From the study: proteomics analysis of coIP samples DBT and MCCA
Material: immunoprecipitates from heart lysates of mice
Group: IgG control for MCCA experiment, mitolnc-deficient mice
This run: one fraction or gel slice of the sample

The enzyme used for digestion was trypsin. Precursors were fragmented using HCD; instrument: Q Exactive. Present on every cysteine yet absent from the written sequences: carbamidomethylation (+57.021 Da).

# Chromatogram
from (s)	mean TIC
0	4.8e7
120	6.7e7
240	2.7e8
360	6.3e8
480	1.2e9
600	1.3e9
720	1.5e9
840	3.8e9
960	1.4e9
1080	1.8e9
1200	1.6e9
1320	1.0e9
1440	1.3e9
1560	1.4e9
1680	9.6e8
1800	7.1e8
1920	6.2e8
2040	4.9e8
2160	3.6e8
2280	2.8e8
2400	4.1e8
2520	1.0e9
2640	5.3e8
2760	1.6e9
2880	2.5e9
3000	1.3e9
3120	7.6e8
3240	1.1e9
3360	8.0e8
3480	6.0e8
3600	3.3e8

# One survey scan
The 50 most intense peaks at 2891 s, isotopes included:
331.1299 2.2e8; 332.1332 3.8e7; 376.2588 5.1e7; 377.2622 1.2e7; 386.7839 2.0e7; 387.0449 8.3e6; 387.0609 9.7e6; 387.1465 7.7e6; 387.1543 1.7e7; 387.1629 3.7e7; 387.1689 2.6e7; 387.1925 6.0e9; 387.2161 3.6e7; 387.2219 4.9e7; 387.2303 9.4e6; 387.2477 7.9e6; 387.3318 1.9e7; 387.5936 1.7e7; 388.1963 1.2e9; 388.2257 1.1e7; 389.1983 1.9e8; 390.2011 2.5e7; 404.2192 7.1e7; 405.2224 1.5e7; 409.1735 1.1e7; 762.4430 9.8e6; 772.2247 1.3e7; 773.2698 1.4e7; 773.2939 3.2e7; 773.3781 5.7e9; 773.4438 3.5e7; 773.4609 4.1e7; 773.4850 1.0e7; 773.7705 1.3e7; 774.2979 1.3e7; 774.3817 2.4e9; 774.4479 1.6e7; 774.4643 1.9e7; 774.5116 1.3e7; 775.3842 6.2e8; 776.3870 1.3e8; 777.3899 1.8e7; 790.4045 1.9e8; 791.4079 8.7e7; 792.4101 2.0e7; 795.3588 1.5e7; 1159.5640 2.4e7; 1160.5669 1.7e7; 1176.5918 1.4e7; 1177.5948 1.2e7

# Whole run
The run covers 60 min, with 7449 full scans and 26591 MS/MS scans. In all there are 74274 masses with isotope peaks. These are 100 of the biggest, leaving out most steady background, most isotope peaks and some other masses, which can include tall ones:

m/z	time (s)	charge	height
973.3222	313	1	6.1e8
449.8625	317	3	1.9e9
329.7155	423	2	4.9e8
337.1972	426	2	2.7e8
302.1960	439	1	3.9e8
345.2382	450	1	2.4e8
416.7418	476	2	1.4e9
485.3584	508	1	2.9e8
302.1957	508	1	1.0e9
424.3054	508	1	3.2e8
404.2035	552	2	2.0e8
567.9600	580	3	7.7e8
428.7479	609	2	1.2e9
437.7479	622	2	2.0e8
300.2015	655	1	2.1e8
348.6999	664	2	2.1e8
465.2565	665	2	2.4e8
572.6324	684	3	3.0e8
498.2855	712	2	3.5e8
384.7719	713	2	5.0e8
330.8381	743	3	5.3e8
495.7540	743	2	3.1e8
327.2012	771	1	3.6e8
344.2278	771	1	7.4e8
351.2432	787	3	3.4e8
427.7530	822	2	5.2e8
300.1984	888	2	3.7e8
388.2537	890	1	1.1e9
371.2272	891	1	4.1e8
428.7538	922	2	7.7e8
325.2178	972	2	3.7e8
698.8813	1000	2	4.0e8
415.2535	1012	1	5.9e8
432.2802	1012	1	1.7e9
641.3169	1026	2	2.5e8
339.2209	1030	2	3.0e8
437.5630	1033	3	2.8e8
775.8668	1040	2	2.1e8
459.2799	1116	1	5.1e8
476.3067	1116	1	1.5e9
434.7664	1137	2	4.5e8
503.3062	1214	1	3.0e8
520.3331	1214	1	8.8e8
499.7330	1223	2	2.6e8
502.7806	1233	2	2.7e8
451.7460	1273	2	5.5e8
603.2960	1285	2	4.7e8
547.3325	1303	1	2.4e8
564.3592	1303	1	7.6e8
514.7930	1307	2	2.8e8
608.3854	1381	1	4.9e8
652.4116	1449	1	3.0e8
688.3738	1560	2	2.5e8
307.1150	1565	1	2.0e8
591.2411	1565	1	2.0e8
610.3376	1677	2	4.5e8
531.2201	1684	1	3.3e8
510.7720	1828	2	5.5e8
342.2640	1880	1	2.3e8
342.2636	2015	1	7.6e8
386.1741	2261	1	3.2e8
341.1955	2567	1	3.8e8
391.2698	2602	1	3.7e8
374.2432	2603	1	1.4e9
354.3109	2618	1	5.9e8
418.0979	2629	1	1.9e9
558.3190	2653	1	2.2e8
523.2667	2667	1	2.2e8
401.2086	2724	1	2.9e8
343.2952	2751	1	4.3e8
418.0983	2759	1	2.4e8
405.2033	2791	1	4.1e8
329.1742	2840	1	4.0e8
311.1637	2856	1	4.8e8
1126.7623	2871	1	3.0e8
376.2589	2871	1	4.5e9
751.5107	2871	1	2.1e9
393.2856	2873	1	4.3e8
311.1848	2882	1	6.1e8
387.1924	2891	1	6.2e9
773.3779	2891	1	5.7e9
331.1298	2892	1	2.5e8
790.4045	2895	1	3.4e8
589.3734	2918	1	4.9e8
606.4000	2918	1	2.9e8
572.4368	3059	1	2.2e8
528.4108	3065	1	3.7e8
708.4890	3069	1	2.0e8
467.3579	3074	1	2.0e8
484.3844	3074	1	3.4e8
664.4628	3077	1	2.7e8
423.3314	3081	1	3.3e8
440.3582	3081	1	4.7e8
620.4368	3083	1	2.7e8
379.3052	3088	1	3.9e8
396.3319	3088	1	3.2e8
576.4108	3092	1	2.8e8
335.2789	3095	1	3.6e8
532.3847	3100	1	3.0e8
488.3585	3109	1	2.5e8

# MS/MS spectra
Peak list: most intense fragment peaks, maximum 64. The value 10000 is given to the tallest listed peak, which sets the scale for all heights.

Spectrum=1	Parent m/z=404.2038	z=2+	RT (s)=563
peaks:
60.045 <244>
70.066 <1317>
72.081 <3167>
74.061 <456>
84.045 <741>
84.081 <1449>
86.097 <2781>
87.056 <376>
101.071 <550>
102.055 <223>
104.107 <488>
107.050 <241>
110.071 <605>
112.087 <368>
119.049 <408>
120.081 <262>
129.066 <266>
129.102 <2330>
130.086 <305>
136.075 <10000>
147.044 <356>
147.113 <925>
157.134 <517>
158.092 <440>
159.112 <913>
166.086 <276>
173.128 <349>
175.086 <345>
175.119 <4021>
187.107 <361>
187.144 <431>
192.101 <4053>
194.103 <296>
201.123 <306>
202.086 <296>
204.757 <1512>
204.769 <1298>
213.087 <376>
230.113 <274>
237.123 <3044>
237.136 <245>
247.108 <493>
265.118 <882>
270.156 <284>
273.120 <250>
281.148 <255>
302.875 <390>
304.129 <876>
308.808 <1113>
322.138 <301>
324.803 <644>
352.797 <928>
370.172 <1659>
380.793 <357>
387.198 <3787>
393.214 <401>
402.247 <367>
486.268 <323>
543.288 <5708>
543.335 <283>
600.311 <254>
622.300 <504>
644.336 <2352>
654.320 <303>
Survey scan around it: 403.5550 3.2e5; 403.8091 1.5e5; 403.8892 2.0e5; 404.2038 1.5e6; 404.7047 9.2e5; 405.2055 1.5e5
Assigned peaks: 175.119 (y1); 387.198 (y3); 486.268 (y4); 543.288 (y5); 644.336 (y6); 265.118 (b2); 322.138 (b3); 158.092 (y1-NH3); 273.120 (y2-NH3); 370.172 (y3-NH3); 247.108 (b2-H2O); 304.129 (b3-H2O); 237.123 (a2); 213.087 (internal PD); 70.066 (Imm-P); 72.081 (Imm-V); 74.061 (Imm-T); 112.087 (Imm-R-NH3); 136.075 (Imm-Y)
Putative peptide: YTGVPDR 99%
From: Immunoglobulin kappa chain variable 6-17 (Igkv6-17, P01633) (or a close relative)

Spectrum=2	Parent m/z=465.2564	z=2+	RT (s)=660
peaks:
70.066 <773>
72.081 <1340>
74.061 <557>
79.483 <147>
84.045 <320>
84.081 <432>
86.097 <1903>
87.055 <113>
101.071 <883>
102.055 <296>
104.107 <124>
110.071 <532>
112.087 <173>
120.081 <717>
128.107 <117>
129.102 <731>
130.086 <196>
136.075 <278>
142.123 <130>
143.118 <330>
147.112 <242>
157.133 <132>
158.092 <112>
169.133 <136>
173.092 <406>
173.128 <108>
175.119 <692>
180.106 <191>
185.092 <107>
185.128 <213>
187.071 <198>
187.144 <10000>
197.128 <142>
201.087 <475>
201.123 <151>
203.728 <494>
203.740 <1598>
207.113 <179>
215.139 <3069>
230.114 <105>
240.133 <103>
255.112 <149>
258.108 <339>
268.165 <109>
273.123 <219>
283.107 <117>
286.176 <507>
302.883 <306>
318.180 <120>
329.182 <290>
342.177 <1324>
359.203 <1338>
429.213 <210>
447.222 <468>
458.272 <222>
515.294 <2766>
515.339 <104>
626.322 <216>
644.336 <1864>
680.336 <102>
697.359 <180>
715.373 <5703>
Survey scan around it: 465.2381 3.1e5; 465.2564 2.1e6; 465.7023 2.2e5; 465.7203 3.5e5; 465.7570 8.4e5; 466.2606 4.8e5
Assigned peaks: 175.119 (y1); 359.203 (y3); 458.272 (y4); 515.294 (y5); 644.336 (y6); 715.373 (y7); 215.139 (b2); 286.176 (b3); 158.092 (y1-NH3); 342.177 (y3-NH3); 626.322 (y6-H2O); 697.359 (y7-H2O); 197.128 (b2-H2O); 268.165 (b3-H2O); 74.061 (a1); 187.144 (a2); 157.133 (internal LA-CO); 173.092 (internal AE-CO); 185.092 (internal PS); 185.128 (internal LA); 187.071 (internal EG); 201.087 (internal AE); 258.108 (internal AEG); 70.066 (Imm-P); 72.081 (Imm-V); 84.045 (Imm-E-H2O); 86.097 (Imm-L/I); 102.055 (Imm-E); 112.087 (Imm-R-NH3)
Putative peptide: TLAEGVPSR 99%
From: Immunoglobulin kappa variable 12-44 (Igkv12-44, A0A140T8M2)

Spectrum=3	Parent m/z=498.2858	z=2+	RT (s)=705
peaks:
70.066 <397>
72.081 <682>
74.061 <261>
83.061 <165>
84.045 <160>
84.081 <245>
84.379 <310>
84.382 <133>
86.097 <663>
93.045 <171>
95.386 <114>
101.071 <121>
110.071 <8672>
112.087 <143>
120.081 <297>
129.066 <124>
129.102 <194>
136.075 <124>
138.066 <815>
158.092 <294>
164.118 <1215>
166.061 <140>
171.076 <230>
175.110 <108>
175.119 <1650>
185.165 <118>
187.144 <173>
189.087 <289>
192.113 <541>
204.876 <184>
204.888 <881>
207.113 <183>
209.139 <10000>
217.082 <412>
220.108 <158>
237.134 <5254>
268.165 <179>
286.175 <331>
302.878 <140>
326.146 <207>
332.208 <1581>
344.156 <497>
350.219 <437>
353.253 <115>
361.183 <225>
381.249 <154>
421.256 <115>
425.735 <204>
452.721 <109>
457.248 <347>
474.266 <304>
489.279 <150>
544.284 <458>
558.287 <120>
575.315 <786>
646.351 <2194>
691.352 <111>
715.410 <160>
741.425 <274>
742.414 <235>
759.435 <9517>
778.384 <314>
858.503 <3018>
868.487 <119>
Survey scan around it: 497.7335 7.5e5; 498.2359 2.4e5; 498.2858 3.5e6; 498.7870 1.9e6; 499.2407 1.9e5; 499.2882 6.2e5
Assigned peaks: 175.119 (y1); 361.183 (y3); 474.266 (y4); 575.315 (y5); 646.351 (y6); 759.435 (y7); 858.503 (y8); 237.134 (b2); 350.219 (b3); 421.256 (b4); 158.092 (y1-NH3); 344.156 (y3-NH3); 558.287 (y5-NH3); 741.425 (y7-H2O); 742.414 (y7-NH3); 332.208 (b3-H2O); 209.139 (a2); 489.279 (precursor-H2O++); 268.165 (internal LAT-H2O); 286.175 (internal LAT); 72.081 (Imm-V); 74.061 (Imm-T); 84.045 (Imm-E-H2O); 86.097 (Imm-L/I); 110.071 (Imm-H); 112.087 (Imm-R-NH3)
Putative peptide: HVLATLGER 99%
From: Myosin light chain 3 (Myl3, P09542)

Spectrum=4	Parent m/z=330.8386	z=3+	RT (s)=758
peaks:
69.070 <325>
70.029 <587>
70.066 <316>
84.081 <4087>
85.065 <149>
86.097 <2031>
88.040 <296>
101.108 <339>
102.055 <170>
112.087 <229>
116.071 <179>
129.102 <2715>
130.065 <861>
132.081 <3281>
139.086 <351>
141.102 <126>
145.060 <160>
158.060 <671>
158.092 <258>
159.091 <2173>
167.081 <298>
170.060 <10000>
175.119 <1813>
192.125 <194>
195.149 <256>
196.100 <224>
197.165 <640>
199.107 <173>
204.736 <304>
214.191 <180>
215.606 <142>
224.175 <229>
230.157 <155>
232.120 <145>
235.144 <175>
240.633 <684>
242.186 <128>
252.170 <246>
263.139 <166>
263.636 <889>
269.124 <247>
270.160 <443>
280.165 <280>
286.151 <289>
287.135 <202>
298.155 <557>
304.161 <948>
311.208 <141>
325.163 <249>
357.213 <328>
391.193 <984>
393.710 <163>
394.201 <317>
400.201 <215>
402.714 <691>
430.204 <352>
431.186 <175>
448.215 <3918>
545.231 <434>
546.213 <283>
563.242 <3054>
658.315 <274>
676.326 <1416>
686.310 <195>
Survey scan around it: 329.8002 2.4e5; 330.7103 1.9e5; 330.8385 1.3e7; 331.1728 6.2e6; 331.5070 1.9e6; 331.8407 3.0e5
Assigned peaks: 175.119 (y1); 304.161 (y2); 391.193 (y3); 196.100 (y3++); 448.215 (y4); 563.242 (y5); 676.326 (y6); 402.714 (y7++); 158.092 (b2++); 286.151 (y2-H2O); 287.135 (y2-NH3); 430.204 (y4-H2O); 431.186 (y4-NH3); 215.606 (y4-H2O++); 545.231 (y5-H2O); 546.213 (y5-NH3); 658.315 (y6-H2O); 393.710 (y7-H2O++); 394.201 (y7-NH3++); 298.155 (b2-NH3); 263.636 (b4-NH3++); 325.163 (precursor-NH3+++); 145.060 (internal GS); 214.191 (internal KI-CO); 242.186 (internal KI); 357.213 (internal KID); 84.081 (Imm-K-NH3); 86.097 (Imm-L/I); 88.040 (Imm-D); 101.108 (Imm-K); 102.055 (Imm-E); 112.087 (Imm-R-NH3); 159.091 (Imm-W)
Putative peptide: WKIDGSER 99%
From: MAb 31C6 light chain (LC, A0A0B6VQ20)

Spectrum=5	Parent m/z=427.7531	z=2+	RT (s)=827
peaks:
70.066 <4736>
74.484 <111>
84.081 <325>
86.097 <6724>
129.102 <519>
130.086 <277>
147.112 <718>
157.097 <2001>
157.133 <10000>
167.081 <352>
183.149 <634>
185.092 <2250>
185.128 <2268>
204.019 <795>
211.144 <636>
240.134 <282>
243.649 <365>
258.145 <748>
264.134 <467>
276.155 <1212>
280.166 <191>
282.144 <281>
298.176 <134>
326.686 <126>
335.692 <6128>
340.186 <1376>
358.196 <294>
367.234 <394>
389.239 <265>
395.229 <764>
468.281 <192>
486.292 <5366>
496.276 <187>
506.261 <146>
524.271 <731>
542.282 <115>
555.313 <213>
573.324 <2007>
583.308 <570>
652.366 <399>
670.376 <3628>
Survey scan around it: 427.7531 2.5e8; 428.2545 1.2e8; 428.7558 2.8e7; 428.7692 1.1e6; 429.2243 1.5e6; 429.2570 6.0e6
Assigned peaks: 147.112 (y1); 276.155 (y2); 389.239 (y3); 486.292 (y4); 243.649 (y4++); 573.324 (y5); 670.376 (y6); 335.692 (y6++); 185.128 (b2); 129.102 (y1-H2O); 130.086 (y1-NH3); 258.145 (y2-H2O); 468.281 (y4-H2O); 555.313 (y5-H2O); 652.366 (y6-H2O); 326.686 (y6-H2O++); 157.133 (a2); 157.097 (internal PS-CO); 167.081 (internal PS-H2O); 183.149 (internal LP-CO); 185.092 (internal PS); 211.144 (internal LP); 264.134 (internal PSP-H2O); 280.166 (internal LPS-H2O); 282.144 (internal PSP); 298.176 (internal LPS); 340.186 (internal PIE); 395.229 (internal LPSP); 524.271 (internal PSPIE); 70.066 (Imm-P); 84.081 (Imm-K-NH3); 86.097 (Imm-L/I)
Putative peptide: ALPSPIEK 99%
From: Ig-like domain-containing protein (Q9D8L4)

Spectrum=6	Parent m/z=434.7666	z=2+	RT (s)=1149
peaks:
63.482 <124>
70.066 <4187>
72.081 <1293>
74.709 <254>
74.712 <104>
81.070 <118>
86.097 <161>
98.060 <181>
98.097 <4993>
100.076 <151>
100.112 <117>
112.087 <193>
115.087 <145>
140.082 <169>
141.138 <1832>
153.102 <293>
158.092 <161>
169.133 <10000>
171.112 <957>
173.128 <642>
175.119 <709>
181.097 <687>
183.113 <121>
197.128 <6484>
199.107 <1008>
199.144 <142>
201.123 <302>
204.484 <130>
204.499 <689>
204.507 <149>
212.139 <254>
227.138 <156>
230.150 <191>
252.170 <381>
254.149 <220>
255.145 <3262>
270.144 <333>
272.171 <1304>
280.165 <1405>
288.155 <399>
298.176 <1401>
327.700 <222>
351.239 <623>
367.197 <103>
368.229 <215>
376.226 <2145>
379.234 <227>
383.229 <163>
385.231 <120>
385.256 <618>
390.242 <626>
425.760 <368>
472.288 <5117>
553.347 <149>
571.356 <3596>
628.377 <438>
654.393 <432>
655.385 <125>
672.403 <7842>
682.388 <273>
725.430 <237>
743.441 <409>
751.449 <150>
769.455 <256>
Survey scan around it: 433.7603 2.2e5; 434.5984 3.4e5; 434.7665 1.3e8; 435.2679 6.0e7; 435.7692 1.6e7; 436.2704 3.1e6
Assigned peaks: 175.119 (y1); 272.171 (y2); 385.256 (y3); 472.288 (y4); 571.356 (y5); 672.403 (y6); 743.441 (y7); 197.128 (b2); 298.176 (b3); 158.092 (y1-NH3); 255.145 (y2-NH3); 368.229 (y3-NH3); 553.347 (y5-H2O); 654.393 (y6-H2O); 327.700 (y6-H2O++); 725.430 (y7-H2O); 280.165 (b3-H2O); 379.234 (b4-H2O); 98.097 (a1); 169.133 (a2); 425.760 (precursor-H2O++); 173.128 (internal TV-CO); 183.113 (internal TV-H2O); 201.123 (internal TV); 270.144 (internal TVS-H2O); 288.155 (internal TVS); 70.066 (Imm-P); 72.081 (Imm-V); 86.097 (Imm-L/I); 112.087 (Imm-R-NH3)
Putative peptide: [Delta:H(2)C(2)]-VATVSLPR 75% / anything else 25%
From: Trypsin (P00761, Sus scrofa), a common contaminant, if the peptide is right

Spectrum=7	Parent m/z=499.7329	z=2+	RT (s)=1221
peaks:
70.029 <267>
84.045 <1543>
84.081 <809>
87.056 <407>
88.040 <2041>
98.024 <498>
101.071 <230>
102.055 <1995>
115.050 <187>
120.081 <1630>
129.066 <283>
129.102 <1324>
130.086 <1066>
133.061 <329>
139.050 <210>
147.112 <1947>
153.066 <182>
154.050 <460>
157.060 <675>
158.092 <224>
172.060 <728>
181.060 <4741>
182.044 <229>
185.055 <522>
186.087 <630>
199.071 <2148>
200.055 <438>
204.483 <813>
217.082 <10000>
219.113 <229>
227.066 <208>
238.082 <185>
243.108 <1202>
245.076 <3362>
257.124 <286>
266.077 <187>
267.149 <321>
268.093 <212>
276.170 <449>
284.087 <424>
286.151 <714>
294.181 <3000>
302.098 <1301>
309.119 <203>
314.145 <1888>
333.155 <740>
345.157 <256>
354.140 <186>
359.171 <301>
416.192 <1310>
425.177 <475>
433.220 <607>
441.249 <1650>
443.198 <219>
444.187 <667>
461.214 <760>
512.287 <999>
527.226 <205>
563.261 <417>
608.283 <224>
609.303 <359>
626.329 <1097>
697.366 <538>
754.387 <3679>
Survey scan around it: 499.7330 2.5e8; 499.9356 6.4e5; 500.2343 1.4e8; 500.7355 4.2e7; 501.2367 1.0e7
Assigned peaks: 147.112 (y1); 294.181 (y2); 441.249 (y3); 512.287 (y4); 626.329 (y5); 697.366 (y6); 754.387 (y7); 245.076 (b2); 302.098 (b3); 129.102 (y1-H2O); 130.086 (y1-NH3); 276.170 (y2-H2O); 609.303 (y5-NH3); 227.066 (b2-H2O); 284.087 (b3-H2O); 88.040 (a1); 217.082 (a2); 101.071 (internal GA-CO); 129.066 (internal GA); 158.092 (internal AN-CO); 186.087 (internal AN); 219.113 (internal AF); 243.108 (internal GAN); 257.124 (internal ANA); 314.145 (internal GANA); 333.155 (internal NAF); 84.045 (Imm-E-H2O); 84.081 (Imm-K-NH3); 87.056 (Imm-N); 102.055 (Imm-E); 120.081 (Imm-F)
Putative peptide: DEGANAFFK 99%
From: ADP/ATP translocase 1 (Slc25a4, P48962)

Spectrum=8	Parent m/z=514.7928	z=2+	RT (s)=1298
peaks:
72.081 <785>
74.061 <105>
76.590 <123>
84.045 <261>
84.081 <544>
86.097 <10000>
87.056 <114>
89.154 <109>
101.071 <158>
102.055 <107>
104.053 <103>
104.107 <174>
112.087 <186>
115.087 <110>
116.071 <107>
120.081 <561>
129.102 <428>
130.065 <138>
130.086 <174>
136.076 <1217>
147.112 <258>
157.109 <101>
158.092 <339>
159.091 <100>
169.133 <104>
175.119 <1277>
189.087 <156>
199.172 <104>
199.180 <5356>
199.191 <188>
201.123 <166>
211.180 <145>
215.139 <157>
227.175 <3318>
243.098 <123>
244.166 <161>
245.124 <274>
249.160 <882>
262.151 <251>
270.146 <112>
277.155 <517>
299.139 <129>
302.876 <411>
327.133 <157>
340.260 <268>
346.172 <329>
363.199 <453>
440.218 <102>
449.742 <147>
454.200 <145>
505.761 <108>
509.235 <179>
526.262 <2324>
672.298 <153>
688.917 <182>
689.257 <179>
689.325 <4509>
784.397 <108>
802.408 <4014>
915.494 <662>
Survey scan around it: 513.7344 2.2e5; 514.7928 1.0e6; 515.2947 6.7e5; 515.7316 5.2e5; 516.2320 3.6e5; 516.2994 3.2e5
Assigned peaks: 175.119 (y1); 262.151 (y2); 363.199 (y3); 526.262 (y4); 689.325 (y5); 802.408 (y6); 915.494 (y7); 227.175 (b2); 340.260 (b3); 157.109 (y1-H2O); 158.092 (y1-NH3); 245.124 (y2-NH3); 346.172 (y3-NH3); 509.235 (y4-NH3); 672.298 (y5-NH3); 784.397 (y6-H2O); 449.742 (y7-NH3++); 199.180 (a2); 189.087 (internal TS); 249.160 (internal IY-CO); 277.155 (internal IY); 299.139 (internal YY-CO); 327.133 (internal YY); 440.218 (internal IYY); 74.061 (Imm-T); 86.097 (Imm-L/I); 112.087 (Imm-R-NH3); 136.076 (Imm-Y)
Putative peptide: LLIYYTSR 99%
From: Ig kappa chain V-V region HP R16.7 (P01644)

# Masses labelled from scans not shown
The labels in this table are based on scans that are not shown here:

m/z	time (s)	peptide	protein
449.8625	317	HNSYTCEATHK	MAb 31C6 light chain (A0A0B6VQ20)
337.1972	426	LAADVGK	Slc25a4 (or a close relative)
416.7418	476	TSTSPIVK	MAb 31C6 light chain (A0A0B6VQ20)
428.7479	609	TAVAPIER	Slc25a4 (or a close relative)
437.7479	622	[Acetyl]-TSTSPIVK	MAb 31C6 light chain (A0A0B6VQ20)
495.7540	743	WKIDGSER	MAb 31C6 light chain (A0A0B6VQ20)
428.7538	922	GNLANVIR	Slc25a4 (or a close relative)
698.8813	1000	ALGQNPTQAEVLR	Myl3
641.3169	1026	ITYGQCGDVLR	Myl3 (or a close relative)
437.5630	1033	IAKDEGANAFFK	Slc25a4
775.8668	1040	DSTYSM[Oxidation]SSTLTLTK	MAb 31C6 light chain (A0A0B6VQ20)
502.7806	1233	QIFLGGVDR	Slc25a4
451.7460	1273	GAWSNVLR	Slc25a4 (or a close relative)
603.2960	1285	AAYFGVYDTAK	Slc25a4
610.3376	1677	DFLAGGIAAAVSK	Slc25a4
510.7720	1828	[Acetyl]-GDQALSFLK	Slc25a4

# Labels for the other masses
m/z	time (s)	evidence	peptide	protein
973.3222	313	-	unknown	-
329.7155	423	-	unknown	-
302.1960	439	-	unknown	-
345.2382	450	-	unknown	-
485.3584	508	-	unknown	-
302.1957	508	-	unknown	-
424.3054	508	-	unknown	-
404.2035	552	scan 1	YTGVPDR	Igkv6-17 (or a close relative)
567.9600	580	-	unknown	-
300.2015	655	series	likely a PEG-type polymer or detergent, one of a series with steps of C2H4O	-
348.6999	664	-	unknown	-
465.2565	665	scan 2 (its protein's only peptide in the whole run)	TLAEGVPSR	Igkv12-44 (rests on one peptide)
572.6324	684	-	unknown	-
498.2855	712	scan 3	HVLATLGER	Myl3
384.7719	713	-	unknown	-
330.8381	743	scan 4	WKIDGSER	MAb 31C6 light chain (A0A0B6VQ20)
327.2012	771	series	likely a PEG-type polymer or detergent, one of a series with steps of C2H4O	-
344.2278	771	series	likely a PEG-type polymer or detergent, one of a series with steps of C2H4O	-
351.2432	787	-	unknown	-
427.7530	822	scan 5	ALPSPIEK	Ig-like domain-containing protein (Q9D8L4)
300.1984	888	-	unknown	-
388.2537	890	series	likely a PEG-type polymer or detergent, one of a series with steps of C2H4O	-
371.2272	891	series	likely a PEG-type polymer or detergent, one of a series with steps of C2H4O	-
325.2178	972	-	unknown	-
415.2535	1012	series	likely a PEG-type polymer or detergent, one of a series with steps of C2H4O	-
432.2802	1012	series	likely a PEG-type polymer or detergent, one of a series with steps of C2H4O	-
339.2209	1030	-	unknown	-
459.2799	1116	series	likely a PEG-type polymer or detergent, one of a series with steps of C2H4O	-
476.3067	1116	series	likely a PEG-type polymer or detergent, one of a series with steps of C2H4O	-
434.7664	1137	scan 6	[Delta:H(2)C(2)]-VATVSLPR (uncertain)	Trypsin (P00761) of Sus scrofa, a contaminant, if the peptide is right
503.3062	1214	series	likely a PEG-type polymer or detergent, one of a series with steps of C2H4O	-
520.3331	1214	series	likely a PEG-type polymer or detergent, one of a series with steps of C2H4O	-
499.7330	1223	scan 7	DEGANAFFK	Slc25a4
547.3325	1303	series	likely a PEG-type polymer or detergent, one of a series with steps of C2H4O	-
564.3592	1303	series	likely a PEG-type polymer or detergent, one of a series with steps of C2H4O	-
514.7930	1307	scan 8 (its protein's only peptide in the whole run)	LLIYYTSR	Ig kappa chain V-V region HP R16.7 (P01644) (rests on one peptide)
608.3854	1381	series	likely a PEG-type polymer or detergent, one of a series with steps of C2H4O	-
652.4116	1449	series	likely a PEG-type polymer or detergent, one of a series with steps of C2H4O	-
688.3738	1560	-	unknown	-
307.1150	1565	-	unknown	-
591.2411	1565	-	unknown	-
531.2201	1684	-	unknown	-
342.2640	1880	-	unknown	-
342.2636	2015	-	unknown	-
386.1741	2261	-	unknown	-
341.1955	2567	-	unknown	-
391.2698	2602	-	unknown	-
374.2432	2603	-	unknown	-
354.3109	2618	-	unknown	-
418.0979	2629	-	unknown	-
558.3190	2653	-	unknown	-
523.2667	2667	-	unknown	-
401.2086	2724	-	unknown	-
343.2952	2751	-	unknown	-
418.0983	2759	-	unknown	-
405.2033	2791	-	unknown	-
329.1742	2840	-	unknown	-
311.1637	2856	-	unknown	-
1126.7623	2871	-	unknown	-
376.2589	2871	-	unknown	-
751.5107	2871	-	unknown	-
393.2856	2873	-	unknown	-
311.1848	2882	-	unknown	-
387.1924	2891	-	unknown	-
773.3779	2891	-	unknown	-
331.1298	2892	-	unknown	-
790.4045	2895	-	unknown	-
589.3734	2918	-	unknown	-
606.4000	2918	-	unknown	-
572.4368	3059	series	likely a PEG-type polymer or detergent, one of a series with steps of C2H4O	-
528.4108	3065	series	likely a PEG-type polymer or detergent, one of a series with steps of C2H4O	-
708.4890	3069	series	likely a PEG-type polymer or detergent, one of a series with steps of C2H4O	-
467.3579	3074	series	likely a PEG-type polymer or detergent, one of a series with steps of C2H4O	-
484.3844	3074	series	likely a PEG-type polymer or detergent, one of a series with steps of C2H4O	-
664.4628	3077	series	likely a PEG-type polymer or detergent, one of a series with steps of C2H4O	-
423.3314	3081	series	likely a PEG-type polymer or detergent, one of a series with steps of C2H4O	-
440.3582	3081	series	likely a PEG-type polymer or detergent, one of a series with steps of C2H4O	-
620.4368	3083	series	likely a PEG-type polymer or detergent, one of a series with steps of C2H4O	-
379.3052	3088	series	likely a PEG-type polymer or detergent, one of a series with steps of C2H4O	-
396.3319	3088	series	likely a PEG-type polymer or detergent, one of a series with steps of C2H4O	-
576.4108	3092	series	likely a PEG-type polymer or detergent, one of a series with steps of C2H4O	-
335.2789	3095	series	likely a PEG-type polymer or detergent, one of a series with steps of C2H4O	-
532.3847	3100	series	likely a PEG-type polymer or detergent, one of a series with steps of C2H4O	-
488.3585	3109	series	likely a PEG-type polymer or detergent, one of a series with steps of C2H4O	-

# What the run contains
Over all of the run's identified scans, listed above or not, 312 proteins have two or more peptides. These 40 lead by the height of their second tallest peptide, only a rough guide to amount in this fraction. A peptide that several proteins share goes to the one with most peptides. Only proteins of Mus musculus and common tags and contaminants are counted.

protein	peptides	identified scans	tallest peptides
MAb 31C6 light chain (LC, A0A0B6VQ20)	78	263	1.9e9 1.4e9 7.9e8
ADP/ATP translocase 1 (Slc25a4, P48962)	46	181	1.2e9 1.1e9 7.7e8
Myosin light chain 3 (Myl3, P09542)	24	84	4.0e8 3.5e8 2.5e8
ATP synthase F(1) complex subunit gamma, mitochondrial (Atp5f1c, Q91VR2)	19	63	1.8e8 1.4e8 1.4e8
Solute carrier family 25 member 3 (Slc25a3, Q8VEM8)	16	52	1.4e8 1.3e8 5.0e7
Immunoglobulin kappa chain variable 6-17 (Igkv6-17, P01633)	5	12	2.0e8 1.3e8 3.9e7
Ig-like domain-containing protein (Q9D8L4)	12	47	5.2e8 9.5e7 6.2e7
Keratin, type I cytoskeletal 10 (KRT10, P13645, Homo sapiens), a common contaminant	35	72	8.9e7 8.4e7 6.8e7
Immunoglobulin heavy constant gamma 2A (Ighg2a, P01865) (or a close relative)	18	37	1.6e8 7.7e7 1.4e7
Keratin, type II cytoskeletal 1 (KRT1, P04264, Homo sapiens), a common contaminant	40	91	8.1e7 7.5e7 7.3e7
Ig kappa chain V-II region 2S1.3 (P01629)	6	14	2.1e8 6.7e7 7.5e6
ENSMUSG00000076577 protein (Igkv8-30, Q52L64)	11	28	9.9e7 6.2e7 2.1e7
Immunoglobulin kappa variable 6-15 (Igkv6-15, A0A140T8M5)	4	6	7.4e7 6.1e7 1.6e7
Trypsin (P00761, Sus scrofa), a common contaminant	7	65	4.3e9 5.7e7 1.1e7
Anti-acid phosphatase variable light chain 11 (A2MY50)	3	11	9.6e7 5.7e7 5.6e7
ADP/ATP translocase 2 (Slc25a5, P51881)	10	21	6.9e7 5.5e7 4.7e7
MAb 6H10 light chain (LC, A0A0U5BC76)	2	3	1.4e8 4.4e7
Cytochrome b-c1 complex subunit Rieske, mitochondrial (Uqcrfs1, Q9CR68)	11	27	5.3e7 4.2e7 3.8e7
Troponin I, cardiac muscle (Tnni3, P48787)	14	29	4.6e7 3.9e7 3.8e7
Immunoglobulin heavy constant gamma 2B (Ighg2b, P01867)	11	28	8.2e7 3.7e7 3.2e7
Keratin, type I cytoskeletal 9 (KRT9, P35527, Homo sapiens), a common contaminant	33	55	1.3e8 3.6e7 3.6e7
Anti-HIV fusion peptide monocolonal anitbody light chain vFP5.01 (A0A2S0DFH5)	3	14	4.5e7 3.4e7 9.7e6
Enoyl-CoA delta isomerase 1, mitochondrial (Eci1, P42125)	12	39	4.7e7 3.3e7 2.6e7
Mitochondrial 2-oxoglutarate/malate carrier protein (Slc25a11, Q9CR62)	20	46	6.8e7 3.1e7 2.8e7
ATP synthase peripheral stalk subunit b, mitochondrial (Atp5pb, Q9CQQ7)	16	33	1.5e8 3.1e7 2.4e7
Immunoglobulin G-binding protein G (spg, P06654, Streptococcus sp.), a common contaminant	9	24	5.2e7 3.1e7 2.9e7
Electron transfer flavoprotein subunit beta (Etfb, Q9DCW4)	14	27	3.6e7 3.0e7 2.3e7
Immunoglobulin kappa variable 1-132 (Igkv1-132, A0A0B4J1H9)	3	4	4.1e7 2.9e7 1.6e6
Igk protein (Igk, Q58EU8)	5	12	1.3e8 2.7e7 1.5e7
Anti-human Langerin 2G3 lambda chain (G0YP42)	11	48	6.8e7 2.5e7 1.9e7
Keratin, type II cytoskeletal 2 epidermal (KRT2, P35908, Homo sapiens), a common contaminant	34	42	3.2e7 2.5e7 2.4e7
Ig kappa chain V-V region MOPC 21 (P01634)	5	9	1.3e8 2.3e7 4.5e6
Immunoglobulin kappa chain variable 9-120 (Igkv9-120, P01639)	5	16	2.8e7 2.2e7 8.5e6
Mitochondrial carnitine/acylcarnitine carrier protein (Slc25a20, Q9Z2Z6)	13	17	2.1e7 2.0e7 1.7e7
Large ribosomal subunit protein eL15 (Rpl15, Q9CZM2)	7	8	2.1e7 2.0e7 4.7e6
Anti-VIPase light chain variable region (Q8K1F0)	5	8	6.3e7 1.8e7 7.0e6
Alpha-crystallin B chain (Cryab, P23927)	10	20	1.8e7 1.7e7 1.6e7
3-hydroxyacyl-CoA dehydrogenase type-2 (Hsd17b10, O08756)	14	26	4.4e7 1.6e7 1.5e7
D-beta-hydroxybutyrate dehydrogenase, mitochondrial (Bdh1, Q80XN0)	16	25	1.6e7 1.6e7 1.3e7
Non-selective voltage-gated ion channel VDAC1 (Vdac1, Q60932)	11	14	2.0e7 1.6e7 1.1e7